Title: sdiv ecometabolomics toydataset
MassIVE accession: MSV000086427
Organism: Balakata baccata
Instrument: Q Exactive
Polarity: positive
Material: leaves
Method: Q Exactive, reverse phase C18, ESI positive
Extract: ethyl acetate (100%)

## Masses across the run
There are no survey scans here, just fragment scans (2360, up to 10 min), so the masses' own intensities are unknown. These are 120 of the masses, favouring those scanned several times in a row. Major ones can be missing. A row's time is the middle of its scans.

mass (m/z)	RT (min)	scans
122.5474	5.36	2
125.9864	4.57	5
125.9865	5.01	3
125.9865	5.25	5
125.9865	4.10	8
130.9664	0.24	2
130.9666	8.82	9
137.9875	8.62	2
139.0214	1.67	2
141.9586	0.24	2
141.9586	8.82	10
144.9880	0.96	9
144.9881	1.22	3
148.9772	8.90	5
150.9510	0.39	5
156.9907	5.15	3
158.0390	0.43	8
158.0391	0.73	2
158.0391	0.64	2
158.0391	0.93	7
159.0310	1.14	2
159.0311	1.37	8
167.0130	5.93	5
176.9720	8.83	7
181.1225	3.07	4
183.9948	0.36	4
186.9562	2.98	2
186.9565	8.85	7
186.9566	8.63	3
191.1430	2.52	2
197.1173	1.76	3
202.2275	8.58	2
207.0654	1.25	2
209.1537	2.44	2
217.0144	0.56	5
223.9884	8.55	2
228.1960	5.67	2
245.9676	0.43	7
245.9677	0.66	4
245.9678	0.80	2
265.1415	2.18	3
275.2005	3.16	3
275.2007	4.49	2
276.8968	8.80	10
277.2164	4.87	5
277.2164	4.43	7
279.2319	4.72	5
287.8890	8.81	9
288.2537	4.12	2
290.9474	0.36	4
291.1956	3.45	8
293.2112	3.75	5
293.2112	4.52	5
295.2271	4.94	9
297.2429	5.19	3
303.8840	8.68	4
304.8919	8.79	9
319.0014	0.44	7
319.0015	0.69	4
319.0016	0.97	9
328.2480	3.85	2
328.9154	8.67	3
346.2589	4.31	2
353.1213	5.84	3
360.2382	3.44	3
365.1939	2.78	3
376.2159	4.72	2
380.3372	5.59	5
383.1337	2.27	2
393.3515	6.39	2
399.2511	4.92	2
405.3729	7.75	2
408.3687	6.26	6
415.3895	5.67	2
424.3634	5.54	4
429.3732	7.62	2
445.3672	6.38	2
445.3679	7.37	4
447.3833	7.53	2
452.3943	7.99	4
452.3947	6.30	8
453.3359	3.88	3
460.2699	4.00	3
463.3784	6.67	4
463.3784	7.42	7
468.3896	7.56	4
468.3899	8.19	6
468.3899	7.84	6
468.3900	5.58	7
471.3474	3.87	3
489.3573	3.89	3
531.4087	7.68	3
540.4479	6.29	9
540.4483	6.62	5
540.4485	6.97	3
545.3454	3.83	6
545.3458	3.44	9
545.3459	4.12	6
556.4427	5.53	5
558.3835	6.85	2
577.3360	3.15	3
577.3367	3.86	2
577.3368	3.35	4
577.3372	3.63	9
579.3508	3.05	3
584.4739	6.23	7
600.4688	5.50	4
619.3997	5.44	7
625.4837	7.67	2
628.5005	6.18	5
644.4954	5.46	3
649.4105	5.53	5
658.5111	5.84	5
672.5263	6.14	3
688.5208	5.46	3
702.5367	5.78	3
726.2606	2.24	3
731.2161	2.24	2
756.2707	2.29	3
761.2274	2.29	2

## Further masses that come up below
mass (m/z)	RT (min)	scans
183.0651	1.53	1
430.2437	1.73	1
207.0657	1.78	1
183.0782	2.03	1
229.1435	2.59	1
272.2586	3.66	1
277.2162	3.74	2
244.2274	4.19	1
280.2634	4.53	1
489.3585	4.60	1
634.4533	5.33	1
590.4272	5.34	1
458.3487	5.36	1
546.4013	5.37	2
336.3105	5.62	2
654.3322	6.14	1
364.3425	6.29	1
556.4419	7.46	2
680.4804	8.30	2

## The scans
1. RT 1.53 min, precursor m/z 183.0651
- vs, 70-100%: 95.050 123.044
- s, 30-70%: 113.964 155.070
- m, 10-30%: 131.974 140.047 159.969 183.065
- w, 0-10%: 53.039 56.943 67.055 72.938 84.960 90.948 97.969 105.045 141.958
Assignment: [M+H]+ of Syringaldehyde (C9H10O4); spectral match. C(=O)c1cc(OC)c(O)c(OC)c1.
Peak assignments: m/z 53.039 C4H5+ | m/z 67.055 C5H7+ | m/z 95.050 C6H7O+ | m/z 123.044 C7H7O2+ | m/z 140.047 C7H8O3+• | m/z 155.070 C8H11O3+ | m/z 183.065 precursor

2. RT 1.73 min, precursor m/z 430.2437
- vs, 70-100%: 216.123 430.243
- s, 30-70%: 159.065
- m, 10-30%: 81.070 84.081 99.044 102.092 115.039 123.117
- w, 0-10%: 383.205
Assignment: Likely COC(=O)CCC(=O)OCCN1C(C)(C)CC(OC(=O)CCC(=O)OC)CC1(C)C (C21H35NO8, [M+H]+). Likely class: Carboxylic acids and derivatives.
Peak assignments: m/z 81.070 C6H9+ | m/z 84.081 C5H10N+ tetrahydropyridinium (piperidine type) | m/z 99.044 C5H7O2+ | m/z 102.092 C5H12NO+ | m/z 115.039 C5H7O3+ from *C(=O)CCC(=O)OC | m/z 123.117 C9H15+ | m/z 159.065 C7H11O4+ from *CCOC(=O)CCC(=O)OC | m/z 216.123 C10H18NO4+ | m/z 430.243 precursor
Possible structures for C21H35NO8 [M+H]+ (probability): COC(=O)CCC(=O)OCCN1C(C)(C)CC(OC(=O)CCC(=O)OC)CC1(C)C 77% | none of these 23%

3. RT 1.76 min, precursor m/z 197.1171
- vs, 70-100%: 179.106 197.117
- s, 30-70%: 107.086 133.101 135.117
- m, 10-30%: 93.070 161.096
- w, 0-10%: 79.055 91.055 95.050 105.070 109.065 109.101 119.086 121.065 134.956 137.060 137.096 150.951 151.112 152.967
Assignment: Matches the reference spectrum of Loliolide. Formula C11H16O3, ion [M+H]+, structure C1(O)CC(C)(C)C2=CC(=O)OC2(C)C1.
Peak assignments: m/z 79.055 C6H7+ | m/z 91.055 C7H7+ | m/z 93.070 C7H9+ | m/z 95.050 C6H7O+ | m/z 105.070 C8H9+ | m/z 107.086 C8H11+ | m/z 109.065 C7H9O+ | m/z 109.101 C8H13+ | m/z 119.086 C9H11+ | m/z 121.065 C8H9O+ | m/z 133.101 C10H13+ | m/z 135.117 C10H15+ | m/z 137.060 C8H9O2+ | m/z 137.096 C9H13O+ | m/z 151.112 C10H15O+ | m/z 161.096 C11H13O+ | m/z 179.106 C11H15O2+ | m/z 197.117 precursor

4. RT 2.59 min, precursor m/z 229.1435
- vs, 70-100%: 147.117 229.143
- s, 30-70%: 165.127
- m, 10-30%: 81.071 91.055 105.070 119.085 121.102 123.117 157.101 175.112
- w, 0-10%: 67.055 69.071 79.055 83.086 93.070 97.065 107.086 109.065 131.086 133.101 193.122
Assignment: Lipid FA 12:2;O2 (C12H20O4, [M+H]+), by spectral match. (fatty acid).
Peak assignments: m/z 67.055 C5H7+ | m/z 69.071 C5H9+ | m/z 79.055 C6H7+ | m/z 81.071 C6H9+ | m/z 83.086 C6H11+ | m/z 91.055 C7H7+ | m/z 93.070 C7H9+ | m/z 97.065 C6H9O+ | m/z 105.070 C8H9+ | m/z 107.086 C8H11+ | m/z 109.065 C7H9O+ | m/z 119.085 C9H11+ | m/z 121.102 C9H13+ | m/z 123.117 C9H15+ | m/z 133.101 C10H13+ | m/z 147.117 C11H15+ | m/z 157.101 C12H13+ | m/z 165.127 C11H17O+ | m/z 175.112 C12H15O+ | m/z 193.122 C12H17O2+ | m/z 229.143 precursor

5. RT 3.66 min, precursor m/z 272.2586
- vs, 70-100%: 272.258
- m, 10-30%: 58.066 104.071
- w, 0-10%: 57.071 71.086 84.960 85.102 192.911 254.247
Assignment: [M+H]+ of C16H33NO2; probably 2-(Dodecyldimethylammonio)acetate, CCCCCCCCCCCC[N+](C)(C)CC(=O)[O-] or a near isomer. Likely class: Carboxylic acids and derivatives.
Peak assignments: m/z 57.071 C4H9+ | m/z 58.066 C3H8N+ | m/z 71.086 C5H11+ | m/z 85.102 C6H13+ | m/z 104.071 C4H10NO2+ | m/z 272.258 precursor

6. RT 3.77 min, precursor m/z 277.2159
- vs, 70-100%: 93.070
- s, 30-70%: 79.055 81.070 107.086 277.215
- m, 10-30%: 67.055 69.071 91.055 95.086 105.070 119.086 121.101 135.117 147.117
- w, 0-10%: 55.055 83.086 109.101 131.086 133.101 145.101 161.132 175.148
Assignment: Lipid FA 18:3;O (C18H30O3, [M+H-H2O]+), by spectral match.
Peak assignments: m/z 55.055 C4H7+ | m/z 67.055 C5H7+ | m/z 69.071 C5H9+ | m/z 79.055 C6H7+ | m/z 81.070 C6H9+ | m/z 83.086 C6H11+ | m/z 91.055 C7H7+ | m/z 93.070 C7H9+ | m/z 95.086 C7H11+ | m/z 105.070 C8H9+ | m/z 107.086 C8H11+ | m/z 109.101 C8H13+ | m/z 119.086 C9H11+ | m/z 121.101 C9H13+ | m/z 131.086 C10H11+ | m/z 133.101 C10H13+ | m/z 135.117 C10H15+ | m/z 145.101 C11H13+ | m/z 147.117 C11H15+ | m/z 161.132 C12H17+ | m/z 175.148 C13H19+ | m/z 277.215 precursor

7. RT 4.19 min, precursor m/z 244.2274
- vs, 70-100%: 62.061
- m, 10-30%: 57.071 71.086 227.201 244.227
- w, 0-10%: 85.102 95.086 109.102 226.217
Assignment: [M+H]+ of N-lauroylethanolamine (C14H29NO2); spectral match. CCCCCCCCCCCC(=O)NCCO The spectrum does not place double bonds or branches. Compound class: Organonitrogen compounds.
Peak assignments: m/z 57.071 C4H9+ | m/z 62.061 C2H8NO+ | m/z 71.086 C5H11+ | m/z 95.086 C7H11+ | m/z 109.102 C8H13+ | m/z 226.217 C14H28NO+ | m/z 227.201 C14H27O2+ | m/z 244.227 precursor

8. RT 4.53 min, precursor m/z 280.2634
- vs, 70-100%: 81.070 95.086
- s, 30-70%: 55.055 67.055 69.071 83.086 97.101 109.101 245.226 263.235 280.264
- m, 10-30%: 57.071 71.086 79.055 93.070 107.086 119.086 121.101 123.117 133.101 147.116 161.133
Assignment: A weak lead: FA 18:2 amide, C18H33NO, [M+H]+.
Peak assignments: m/z 55.055 C4H7+ | m/z 57.071 C4H9+ | m/z 67.055 C5H7+ | m/z 69.071 C5H9+ | m/z 71.086 C5H11+ | m/z 79.055 C6H7+ | m/z 81.070 C6H9+ | m/z 83.086 C6H11+ | m/z 93.070 C7H9+ | m/z 95.086 C7H11+ | m/z 97.101 C7H13+ | m/z 107.086 C8H11+ | m/z 109.101 C8H13+ | m/z 119.086 C9H11+ | m/z 121.101 C9H13+ | m/z 123.117 C9H15+ | m/z 133.101 C10H13+ | m/z 245.226 C18H29+ | m/z 280.264 precursor

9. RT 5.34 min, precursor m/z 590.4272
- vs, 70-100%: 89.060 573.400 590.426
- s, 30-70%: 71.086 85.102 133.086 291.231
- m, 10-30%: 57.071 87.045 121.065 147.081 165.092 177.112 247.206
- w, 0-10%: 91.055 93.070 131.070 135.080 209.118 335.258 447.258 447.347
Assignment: [M+NH4]+ of C31H56O9; a weak lead is CCCCCCCCCc1ccc(OCCOCCOCCOCCOCCOCCOCCOCCO)cc1 or something close to it.
Peak assignments: m/z 57.071 C4H9+ | m/z 71.086 C5H11+ | m/z 85.102 C6H13+ | m/z 87.045 C4H7O2+ | m/z 121.065 C8H9O+ | m/z 135.080 C9H11O+ | m/z 147.081 C10H11O+ | m/z 165.092 C10H13O2+ | m/z 209.118 C12H17O3+ | m/z 247.206 C17H27O+ | m/z 291.231 C19H31O2+ | m/z 447.258 C22H39O9+ | m/z 573.400 C31H57O9+ | m/z 590.426 precursor
Possible structures for C31H56O9 [M+NH4]+ (probability): CCCCCCCCCc1ccc(OCCOCCOCCOCCOCCOCCOCCOCCO)cc1 42% | CCCCCCC(C)(C)c1ccc(OCCOCCOCCOCCOCCOCCOCCOCCO)cc1 7% | CCC(C)CCC(CC)c1ccc(OCCOCCOCCOCCOCCOCCOCCOCCO)cc1 3% | none of these 48%

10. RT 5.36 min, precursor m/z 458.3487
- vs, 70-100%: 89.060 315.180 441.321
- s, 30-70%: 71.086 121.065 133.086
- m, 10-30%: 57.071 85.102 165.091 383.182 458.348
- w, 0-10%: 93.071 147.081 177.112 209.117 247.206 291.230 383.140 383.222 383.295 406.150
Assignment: [M+NH4]+ of C25H44O6; a weak lead is CCCCCCC(C)(C)c1ccc(OCCOCCOCCOCCOCCO)cc1 or something close to it. Likely class: Benzene and substituted derivatives.
Peak assignments: m/z 57.071 C4H9+ | m/z 71.086 C5H11+ | m/z 85.102 C6H13+ | m/z 93.071 C7H9+ | m/z 121.065 C8H9O+ | m/z 147.081 C10H11O+ | m/z 165.091 C10H13O2+ | m/z 209.117 C12H17O3+ | m/z 247.206 C17H27O+ | m/z 315.180 C16H27O6+ | m/z 441.321 C25H45O6+ | m/z 458.348 precursor
Possible structures for C25H44O6 [M+NH4]+ (probability): CCCCCCC(C)(C)c1ccc(OCCOCCOCCOCCOCCO)cc1 40% | CCCCCCCCCc1ccc(OCCOCCOCCOCCOCCO)cc1 12% | CCC(C)CCC(CC)c1ccc(OCCOCCOCCOCCOCCO)cc1 3% | none of these 45%

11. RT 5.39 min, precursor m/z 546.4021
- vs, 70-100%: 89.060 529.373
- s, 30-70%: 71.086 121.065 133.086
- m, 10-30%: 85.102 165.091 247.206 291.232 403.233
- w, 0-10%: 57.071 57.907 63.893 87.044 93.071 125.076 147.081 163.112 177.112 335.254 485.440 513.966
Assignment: Tentatively CCCCCCCCCc1ccc(OCCOCCOCCOCCOCCOCCOCCO)cc1 (C29H52O8, [M+NH4]+).
Peak assignments: m/z 57.071 C4H9+ | m/z 71.086 C5H11+ | m/z 85.102 C6H13+ | m/z 87.044 C4H7O2+ | m/z 93.071 C7H9+ | m/z 121.065 C8H9O+ | m/z 147.081 C10H11O+ | m/z 163.112 C11H15O+ | m/z 165.091 C10H13O2+ | m/z 247.206 C17H27O+ | m/z 291.232 C19H31O2+ | m/z 403.233 C20H35O8+ | m/z 529.373 C29H53O8+
Possible structures for C29H52O8 [M+NH4]+ (probability): CCCCCCCCCc1ccc(OCCOCCOCCOCCOCCOCCOCCO)cc1 56% | CCCCCCC(C)(C)c1ccc(OCCOCCOCCOCCOCCOCCOCCO)cc1 9% | CCC(C)CCC(CC)c1ccc(OCCOCCOCCOCCOCCOCCOCCO)cc1 4% | none of these 31%

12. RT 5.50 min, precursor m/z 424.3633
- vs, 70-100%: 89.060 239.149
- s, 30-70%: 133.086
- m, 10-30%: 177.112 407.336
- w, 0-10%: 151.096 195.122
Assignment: [M+NH4]+ of C22H46O6: Laureth-5, CCCCCCCCCCCCOCCOCCOCCOCCOCCO, or an isomer much like it. Likely class: Organooxygen compounds.
Peak assignments: m/z 151.096 C6H15O4+ | m/z 239.149 C10H23O6+ | m/z 407.336 C22H47O6+
Possible structures for C22H46O6 [M+NH4]+ (probability): Laureth-5, CCCCCCCCCCCCOCCOCCOCCOCCOCCO 45% | none of these 55%

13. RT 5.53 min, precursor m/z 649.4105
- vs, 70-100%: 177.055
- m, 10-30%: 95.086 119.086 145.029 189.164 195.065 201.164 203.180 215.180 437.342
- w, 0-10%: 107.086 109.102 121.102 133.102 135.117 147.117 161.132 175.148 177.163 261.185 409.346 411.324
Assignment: [M+H]+ of C40H56O7; a weak lead is Eucalyptolic acid, COc1cc(C=CC(=O)OC2C(O)CC3(C)C(CCC4(C)C3CC=C3C5CC(C)(C)CCC5(C(=O)O)CCC34C)C2(C)C)ccc1O or something close to it. Likely class: Prenol lipids.
Peak assignments: m/z 95.086 C7H11+ | m/z 107.086 C8H11+ | m/z 109.102 C8H13+ | m/z 119.086 C9H11+ | m/z 121.102 C9H13+ | m/z 133.102 C10H13+ | m/z 135.117 C10H15+ | m/z 145.029 C9H5O2+ | m/z 147.117 C11H15+ | m/z 161.132 C12H17+ | m/z 175.148 C13H19+ | m/z 177.055 C10H9O3+ | m/z 177.163 C13H21+ | m/z 189.164 C14H21+ | m/z 195.065 C10H11O4+ | m/z 201.164 C15H21+ | m/z 203.180 C15H23+ | m/z 215.180 C16H23+ | m/z 261.185 C17H25O2+ | m/z 409.346 C29H45O+ | m/z 411.324 C28H43O2+ | m/z 437.342 C30H45O2+

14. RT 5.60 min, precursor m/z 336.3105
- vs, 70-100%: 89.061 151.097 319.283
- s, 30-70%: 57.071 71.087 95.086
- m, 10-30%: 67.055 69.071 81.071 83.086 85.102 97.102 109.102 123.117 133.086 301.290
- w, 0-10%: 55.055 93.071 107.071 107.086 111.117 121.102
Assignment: [M+NH4]+ of C18H38O4; probably Triethylene Glycol Monododecyl Ether, CCCCCCCCCCCCOCCOCCOCCO or a near isomer. Likely class: Organooxygen compounds.
Peak assignments: m/z 55.055 C4H7+ | m/z 57.071 C4H9+ | m/z 67.055 C5H7+ | m/z 69.071 C5H9+ | m/z 71.087 C5H11+ | m/z 81.071 C6H9+ | m/z 83.086 C6H11+ | m/z 85.102 C6H13+ | m/z 93.071 C7H9+ | m/z 95.086 C7H11+ | m/z 97.102 C7H13+ | m/z 107.071 C4H11O3+ | m/z 107.086 C8H11+ | m/z 109.102 C8H13+ | m/z 111.117 C8H15+ | m/z 121.102 C9H13+ | m/z 123.117 C9H15+ | m/z 151.097 C6H15O4+

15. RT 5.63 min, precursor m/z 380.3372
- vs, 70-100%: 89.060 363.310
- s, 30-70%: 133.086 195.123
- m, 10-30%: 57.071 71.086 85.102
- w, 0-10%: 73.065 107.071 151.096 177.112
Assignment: [M+NH4]+ of C20H42O5; probably 3,6,9,12-Tetraoxatetracosan-1-ol, CCCCCCCCCCCCOCCOCCOCCOCCO or a near isomer. Likely class: Organooxygen compounds.
Peak assignments: m/z 57.071 C4H9+ | m/z 71.086 C5H11+ | m/z 85.102 C6H13+ | m/z 107.071 C4H11O3+ | m/z 151.096 C6H15O4+ | m/z 195.123 C8H19O5+ | m/z 363.310 C20H43O5+

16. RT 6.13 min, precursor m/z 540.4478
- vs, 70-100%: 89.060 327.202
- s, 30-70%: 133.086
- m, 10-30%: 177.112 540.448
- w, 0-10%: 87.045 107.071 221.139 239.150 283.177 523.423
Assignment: [M+NH4]+ of C28H58O8; a weak lead is CCCCCCCCCCCCCCOCCOCCOCCOCCOCCOCCOCCO or something close to it. Likely class: Organooxygen compounds.
Peak assignments: m/z 327.202 C14H31O8+ | m/z 540.448 precursor

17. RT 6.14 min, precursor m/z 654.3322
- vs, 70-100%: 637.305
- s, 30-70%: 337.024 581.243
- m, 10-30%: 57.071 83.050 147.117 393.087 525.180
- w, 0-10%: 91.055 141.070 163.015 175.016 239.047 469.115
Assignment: Tentatively CC(C)(C)c1ccc(OP2(=O)OCC3(CO2)COP(=O)(Oc2ccc(C(C)(C)C)cc2C(C)(C)C)OC3)c(C(C)(C)C)c1 (C33H50O8P2, [M+NH4]+). Likely class: Organic phosphoric acids and derivatives.
Peak assignments: m/z 57.071 C4H9+ | m/z 83.050 C5H7O+ | m/z 147.117 C11H15+ | m/z 239.047 C11H12O4P+ | m/z 337.024 C11H15O8P2+ | m/z 393.087 C15H23O8P2+ | m/z 525.180 C25H35O8P2+ | m/z 581.243 C29H43O8P2+ | m/z 637.305 C33H51O8P2+
Possible structures for C33H50O8P2 [M+NH4]+ (probability): CC(C)(C)c1ccc(OP2(=O)OCC3(CO2)COP(=O)(Oc2ccc(C(C)(C)C)cc2C(C)(C)C)OC3)c(C(C)(C)C)c1 65% | none of these 35%

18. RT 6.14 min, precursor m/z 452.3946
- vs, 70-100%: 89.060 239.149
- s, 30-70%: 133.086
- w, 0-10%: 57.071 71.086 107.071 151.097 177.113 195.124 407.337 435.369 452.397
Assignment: [M+NH4]+ of C24H50O6; probably CCCCCCCCCCCCCCOCCOCCOCCOCCOCCO or a near isomer. Likely class: Organooxygen compounds.
Peak assignments: m/z 239.149 C10H23O6+ | m/z 435.369 C24H51O6+ | m/z 452.397 precursor

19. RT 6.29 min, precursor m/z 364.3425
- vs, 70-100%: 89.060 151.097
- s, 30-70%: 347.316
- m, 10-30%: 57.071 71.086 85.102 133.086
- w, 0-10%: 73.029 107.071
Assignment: [M+NH4]+ of C20H42O4; a weak lead is 2-[2-(2-tetradecoxyethoxy)ethoxy]ethanol, CCCCCCCCCCCCCCOCCOCCOCCO or something close to it. Likely class: Organooxygen compounds.
Peak assignments: m/z 57.071 C4H9+ | m/z 71.086 C5H11+ | m/z 85.102 C6H13+ | m/z 151.097 C6H15O4+ | m/z 347.316 C20H43O4+

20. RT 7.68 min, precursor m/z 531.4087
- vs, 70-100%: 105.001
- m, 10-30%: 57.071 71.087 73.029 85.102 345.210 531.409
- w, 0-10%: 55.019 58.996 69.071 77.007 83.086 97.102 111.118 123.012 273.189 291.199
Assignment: C30H58O5S, [M+H]+: CCCCCCCCCCCCOC(=O)CCSCCC(=O)OCCCCCCC(O)CCCCC or an isomer (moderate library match). The spectrum does not place double bonds or branches.
Peak assignments: m/z 71.087 C5H11+ | m/z 73.029 C3H5O2+ | m/z 77.007 C2H5OS+ | m/z 83.086 C6H11+ | m/z 85.102 C6H13+ | m/z 97.102 C7H13+ | m/z 105.001 C3H5O2S+ | m/z 111.118 C8H15+ | m/z 123.012 C3H7O3S+ | m/z 273.189 C15H29O2S+ | m/z 291.199 C15H31O3S+ | m/z 345.210 C18H33O4S+ | m/z 531.409 precursor

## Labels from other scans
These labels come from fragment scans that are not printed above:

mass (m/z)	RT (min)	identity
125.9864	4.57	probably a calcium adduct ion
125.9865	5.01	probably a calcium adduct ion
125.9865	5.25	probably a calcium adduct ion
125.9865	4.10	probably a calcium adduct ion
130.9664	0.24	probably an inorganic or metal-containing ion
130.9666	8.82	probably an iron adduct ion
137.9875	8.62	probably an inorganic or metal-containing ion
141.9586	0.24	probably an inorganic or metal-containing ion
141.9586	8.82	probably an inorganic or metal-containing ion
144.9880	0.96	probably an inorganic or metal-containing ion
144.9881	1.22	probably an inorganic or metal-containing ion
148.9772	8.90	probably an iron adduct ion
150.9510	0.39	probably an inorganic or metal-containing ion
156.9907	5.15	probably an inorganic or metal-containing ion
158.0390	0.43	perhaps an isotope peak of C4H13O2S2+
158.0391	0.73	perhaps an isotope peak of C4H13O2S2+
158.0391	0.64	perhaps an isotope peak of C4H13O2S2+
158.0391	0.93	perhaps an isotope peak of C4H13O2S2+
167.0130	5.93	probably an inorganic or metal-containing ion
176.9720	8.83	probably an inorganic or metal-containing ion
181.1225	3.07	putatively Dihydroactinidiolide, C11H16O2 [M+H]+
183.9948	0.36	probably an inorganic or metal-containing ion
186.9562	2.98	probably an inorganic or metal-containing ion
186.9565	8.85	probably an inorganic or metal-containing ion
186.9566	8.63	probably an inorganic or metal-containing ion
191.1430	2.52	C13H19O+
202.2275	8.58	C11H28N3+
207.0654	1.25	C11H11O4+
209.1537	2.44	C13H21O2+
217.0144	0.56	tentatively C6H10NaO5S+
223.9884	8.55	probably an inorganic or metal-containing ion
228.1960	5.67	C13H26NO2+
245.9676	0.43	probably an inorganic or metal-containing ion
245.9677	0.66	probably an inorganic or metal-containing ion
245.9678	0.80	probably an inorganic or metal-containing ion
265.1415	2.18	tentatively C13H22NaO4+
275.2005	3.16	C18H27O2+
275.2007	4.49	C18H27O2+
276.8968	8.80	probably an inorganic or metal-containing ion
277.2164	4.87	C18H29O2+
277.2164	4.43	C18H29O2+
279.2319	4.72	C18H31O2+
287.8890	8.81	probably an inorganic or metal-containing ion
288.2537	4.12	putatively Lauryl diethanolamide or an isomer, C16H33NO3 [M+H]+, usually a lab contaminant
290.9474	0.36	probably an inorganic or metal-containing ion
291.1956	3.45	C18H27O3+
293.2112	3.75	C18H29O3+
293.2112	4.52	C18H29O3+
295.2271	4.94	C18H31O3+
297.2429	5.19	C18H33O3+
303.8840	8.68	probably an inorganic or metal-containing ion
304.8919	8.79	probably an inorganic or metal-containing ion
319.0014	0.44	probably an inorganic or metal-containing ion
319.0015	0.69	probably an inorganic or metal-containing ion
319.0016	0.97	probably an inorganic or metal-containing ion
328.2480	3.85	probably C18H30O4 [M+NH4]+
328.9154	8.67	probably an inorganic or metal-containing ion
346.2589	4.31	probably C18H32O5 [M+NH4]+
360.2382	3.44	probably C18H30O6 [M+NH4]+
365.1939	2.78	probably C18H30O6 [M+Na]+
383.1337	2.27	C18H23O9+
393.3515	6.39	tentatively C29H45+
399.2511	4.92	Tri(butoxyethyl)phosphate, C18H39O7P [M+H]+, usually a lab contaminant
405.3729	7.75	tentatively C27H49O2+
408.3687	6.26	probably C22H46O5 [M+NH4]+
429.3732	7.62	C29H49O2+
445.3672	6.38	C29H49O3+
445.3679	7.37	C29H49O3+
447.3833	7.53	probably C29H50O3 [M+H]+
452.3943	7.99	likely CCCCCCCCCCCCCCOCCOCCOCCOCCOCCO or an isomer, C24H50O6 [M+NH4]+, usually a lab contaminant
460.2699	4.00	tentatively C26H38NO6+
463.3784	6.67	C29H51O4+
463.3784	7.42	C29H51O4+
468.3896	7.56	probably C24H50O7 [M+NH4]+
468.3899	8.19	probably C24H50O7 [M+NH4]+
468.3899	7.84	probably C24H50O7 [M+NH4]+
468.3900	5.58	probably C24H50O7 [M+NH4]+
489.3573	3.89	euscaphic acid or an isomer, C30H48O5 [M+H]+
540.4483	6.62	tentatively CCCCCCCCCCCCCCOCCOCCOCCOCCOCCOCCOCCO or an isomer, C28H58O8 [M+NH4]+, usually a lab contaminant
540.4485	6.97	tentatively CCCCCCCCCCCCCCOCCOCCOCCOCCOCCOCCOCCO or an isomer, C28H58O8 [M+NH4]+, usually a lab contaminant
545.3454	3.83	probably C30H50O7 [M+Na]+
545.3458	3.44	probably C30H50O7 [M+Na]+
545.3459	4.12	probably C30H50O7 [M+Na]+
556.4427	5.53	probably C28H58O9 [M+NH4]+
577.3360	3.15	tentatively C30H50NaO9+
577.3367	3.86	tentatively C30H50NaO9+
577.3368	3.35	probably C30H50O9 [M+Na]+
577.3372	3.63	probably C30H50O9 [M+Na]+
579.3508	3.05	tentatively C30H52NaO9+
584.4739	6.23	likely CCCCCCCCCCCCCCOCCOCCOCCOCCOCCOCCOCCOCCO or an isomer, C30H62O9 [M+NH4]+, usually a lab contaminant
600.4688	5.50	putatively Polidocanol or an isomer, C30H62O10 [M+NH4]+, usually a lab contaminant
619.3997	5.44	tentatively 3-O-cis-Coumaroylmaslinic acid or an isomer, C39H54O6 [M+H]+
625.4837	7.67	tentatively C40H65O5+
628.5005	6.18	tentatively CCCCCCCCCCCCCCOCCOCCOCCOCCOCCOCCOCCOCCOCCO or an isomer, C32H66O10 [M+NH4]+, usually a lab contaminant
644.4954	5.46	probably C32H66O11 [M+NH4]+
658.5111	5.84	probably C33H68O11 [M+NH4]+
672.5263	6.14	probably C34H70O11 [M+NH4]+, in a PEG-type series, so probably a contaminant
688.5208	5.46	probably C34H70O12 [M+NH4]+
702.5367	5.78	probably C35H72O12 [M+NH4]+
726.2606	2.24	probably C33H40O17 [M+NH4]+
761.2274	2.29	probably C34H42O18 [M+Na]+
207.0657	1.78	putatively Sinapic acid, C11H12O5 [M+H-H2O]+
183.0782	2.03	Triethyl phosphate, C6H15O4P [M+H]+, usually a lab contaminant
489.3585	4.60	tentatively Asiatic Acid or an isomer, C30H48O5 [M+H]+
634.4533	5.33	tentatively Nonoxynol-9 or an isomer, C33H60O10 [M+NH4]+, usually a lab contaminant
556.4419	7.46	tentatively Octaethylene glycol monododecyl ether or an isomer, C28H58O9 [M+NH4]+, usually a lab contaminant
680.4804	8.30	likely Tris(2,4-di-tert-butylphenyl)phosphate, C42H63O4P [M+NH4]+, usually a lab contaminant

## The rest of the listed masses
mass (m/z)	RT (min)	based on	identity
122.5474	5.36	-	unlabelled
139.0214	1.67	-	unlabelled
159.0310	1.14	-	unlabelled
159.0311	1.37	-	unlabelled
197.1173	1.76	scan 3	putatively Loliolide, C11H16O3 [M+H]+
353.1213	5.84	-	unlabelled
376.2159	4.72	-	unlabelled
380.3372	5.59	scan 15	likely 3,6,9,12-Tetraoxatetracosan-1-ol or an isomer, C20H42O5 [M+NH4]+, usually a lab contaminant
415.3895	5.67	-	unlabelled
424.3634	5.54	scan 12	Laureth-5 or an isomer, C22H46O6 [M+NH4]+, usually a lab contaminant
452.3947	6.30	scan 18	likely CCCCCCCCCCCCCCOCCOCCOCCOCCOCCO or an isomer, C24H50O6 [M+NH4]+, usually a lab contaminant
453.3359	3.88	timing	probably [M+H-2H2O]+ of the molecule that gives 489.3573 (euscaphic acid or an isomer)
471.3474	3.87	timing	probably [M+H-H2O]+ of the molecule that gives 489.3573 (euscaphic acid or an isomer)
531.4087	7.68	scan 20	tentatively CCCCCCCCCCCCOC(=O)CCSCCC(=O)OCCCCCCC(O)CCCCC or an isomer, C30H58O5S [M+H]+, usually a lab contaminant
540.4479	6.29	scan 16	tentatively CCCCCCCCCCCCCCOCCOCCOCCOCCOCCOCCOCCO or an isomer, C28H58O8 [M+NH4]+, usually a lab contaminant
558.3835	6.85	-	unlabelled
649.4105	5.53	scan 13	tentatively Eucalyptolic acid or an isomer, C40H56O7 [M+H]+
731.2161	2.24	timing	probably [M+Na]+ of the molecule that gives 726.2606 (C33H40O17)
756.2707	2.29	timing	probably [M+NH4]+ of the molecule that gives 761.2274 (C34H42O18)
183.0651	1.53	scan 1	putatively Syringaldehyde, C9H10O4 [M+H]+
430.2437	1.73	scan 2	likely COC(=O)CCC(=O)OCCN1C(C)(C)CC(OC(=O)CCC(=O)OC)CC1(C)C, C21H35NO8 [M+H]+, usually a lab contaminant
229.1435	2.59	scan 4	putatively FA 12:2;O2, C12H20O4 [M+H]+
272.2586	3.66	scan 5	likely 2-(Dodecyldimethylammonio)acetate or an isomer, C16H33NO2 [M+H]+, usually a lab contaminant
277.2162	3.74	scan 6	putatively FA 18:3;O, C18H30O3 [M+H-H2O]+
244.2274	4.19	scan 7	putatively N-lauroylethanolamine or an isomer, C14H29NO2 [M+H]+
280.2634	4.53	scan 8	tentatively FA 18:2 amide, C18H33NO [M+H]+
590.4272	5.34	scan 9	tentatively CCCCCCCCCc1ccc(OCCOCCOCCOCCOCCOCCOCCOCCO)cc1 or an isomer, C31H56O9 [M+NH4]+, usually a lab contaminant
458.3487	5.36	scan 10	tentatively CCCCCCC(C)(C)c1ccc(OCCOCCOCCOCCOCCO)cc1 or an isomer, C25H44O6 [M+NH4]+, usually a lab contaminant
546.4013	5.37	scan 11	tentatively CCCCCCCCCc1ccc(OCCOCCOCCOCCOCCOCCOCCO)cc1, C29H52O8 [M+NH4]+, usually a lab contaminant
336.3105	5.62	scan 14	likely Triethylene Glycol Monododecyl Ether or an isomer, C18H38O4 [M+NH4]+, usually a lab contaminant
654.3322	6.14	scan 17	tentatively CC(C)(C)c1ccc(OP2(=O)OCC3(CO2)COP(=O)(Oc2ccc(C(C)(C)C)cc2C(C)(C)C)OC3)c(C(C)(C)C)c1, C33H50O8P2 [M+NH4]+, usually a lab contaminant
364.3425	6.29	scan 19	tentatively 2-[2-(2-tetradecoxyethoxy)ethoxy]ethanol or an isomer, C20H42O4 [M+NH4]+, usually a lab contaminant

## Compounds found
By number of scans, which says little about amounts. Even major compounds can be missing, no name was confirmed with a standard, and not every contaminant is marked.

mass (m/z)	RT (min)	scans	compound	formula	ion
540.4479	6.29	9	tentatively CCCCCCCCCCCCCCOCCOCCOCCOCCOCCOCCOCCO or an isomer, usually a lab contaminant	C28H58O8	[M+NH4]+
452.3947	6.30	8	likely CCCCCCCCCCCCCCOCCOCCOCCOCCOCCO or an isomer, usually a lab contaminant	C24H50O6	[M+NH4]+
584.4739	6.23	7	likely CCCCCCCCCCCCCCOCCOCCOCCOCCOCCOCCOCCOCCO or an isomer, usually a lab contaminant	C30H62O9	[M+NH4]+
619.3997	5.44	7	tentatively 3-O-cis-Coumaroylmaslinic acid or an isomer	C39H54O6	[M+H]+
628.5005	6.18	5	tentatively CCCCCCCCCCCCCCOCCOCCOCCOCCOCCOCCOCCOCCOCCO or an isomer, usually a lab contaminant	C32H66O10	[M+NH4]+
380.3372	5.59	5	likely 3,6,9,12-Tetraoxatetracosan-1-ol or an isomer, usually a lab contaminant	C20H42O5	[M+NH4]+
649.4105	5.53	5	tentatively Eucalyptolic acid or an isomer	C40H56O7	[M+H]+
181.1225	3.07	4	putatively Dihydroactinidiolide	C11H16O2	[M+H]+
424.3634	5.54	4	Laureth-5 or an isomer, usually a lab contaminant	C22H46O6	[M+NH4]+
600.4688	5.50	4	putatively Polidocanol or an isomer, usually a lab contaminant	C30H62O10	[M+NH4]+
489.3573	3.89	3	euscaphic acid or an isomer	C30H48O5	[M+H]+
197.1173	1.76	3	putatively Loliolide	C11H16O3	[M+H]+
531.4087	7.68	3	tentatively CCCCCCCCCCCCOC(=O)CCSCCC(=O)OCCCCCCC(O)CCCCC or an isomer, usually a lab contaminant	C30H58O5S	[M+H]+
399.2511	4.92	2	Tri(butoxyethyl)phosphate, usually a lab contaminant	C18H39O7P	[M+H]+
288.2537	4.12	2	putatively Lauryl diethanolamide or an isomer, usually a lab contaminant	C16H33NO3	[M+H]+
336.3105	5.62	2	likely Triethylene Glycol Monododecyl Ether or an isomer, usually a lab contaminant	C18H38O4	[M+NH4]+
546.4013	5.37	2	tentatively CCCCCCCCCc1ccc(OCCOCCOCCOCCOCCOCCOCCO)cc1, usually a lab contaminant	C29H52O8	[M+NH4]+
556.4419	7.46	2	tentatively Octaethylene glycol monododecyl ether or an isomer, usually a lab contaminant	C28H58O9	[M+NH4]+
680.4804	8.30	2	likely Tris(2,4-di-tert-butylphenyl)phosphate, usually a lab contaminant	C42H63O4P	[M+NH4]+
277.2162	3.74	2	putatively FA 18:3;O	C18H30O3	[M+H-H2O]+
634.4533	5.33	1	tentatively Nonoxynol-9 or an isomer, usually a lab contaminant	C33H60O10	[M+NH4]+
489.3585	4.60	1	tentatively Asiatic Acid or an isomer	C30H48O5	[M+H]+
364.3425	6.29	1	tentatively 2-[2-(2-tetradecoxyethoxy)ethoxy]ethanol or an isomer, usually a lab contaminant	C20H42O4	[M+NH4]+
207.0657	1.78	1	putatively Sinapic acid	C11H12O5	[M+H-H2O]+
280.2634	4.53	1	tentatively FA 18:2 amide	C18H33NO	[M+H]+
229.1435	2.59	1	putatively FA 12:2;O2	C12H20O4	[M+H]+
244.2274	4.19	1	putatively N-lauroylethanolamine or an isomer	C14H29NO2	[M+H]+
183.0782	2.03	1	Triethyl phosphate, usually a lab contaminant	C6H15O4P	[M+H]+
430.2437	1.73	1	likely COC(=O)CCC(=O)OCCN1C(C)(C)CC(OC(=O)CCC(=O)OC)CC1(C)C, usually a lab contaminant	C21H35NO8	[M+H]+
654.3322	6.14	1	tentatively CC(C)(C)c1ccc(OP2(=O)OCC3(CO2)COP(=O)(Oc2ccc(C(C)(C)C)cc2C(C)(C)C)OC3)c(C(C)(C)C)c1, usually a lab contaminant	C33H50O8P2	[M+NH4]+
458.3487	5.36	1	tentatively CCCCCCC(C)(C)c1ccc(OCCOCCOCCOCCOCCO)cc1 or an isomer, usually a lab contaminant	C25H44O6	[M+NH4]+
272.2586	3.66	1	likely 2-(Dodecyldimethylammonio)acetate or an isomer, usually a lab contaminant	C16H33NO2	[M+H]+
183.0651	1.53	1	putatively Syringaldehyde	C9H10O4	[M+H]+
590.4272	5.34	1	tentatively CCCCCCCCCc1ccc(OCCOCCOCCOCCOCCOCCOCCOCCO)cc1 or an isomer, usually a lab contaminant	C31H56O9	[M+NH4]+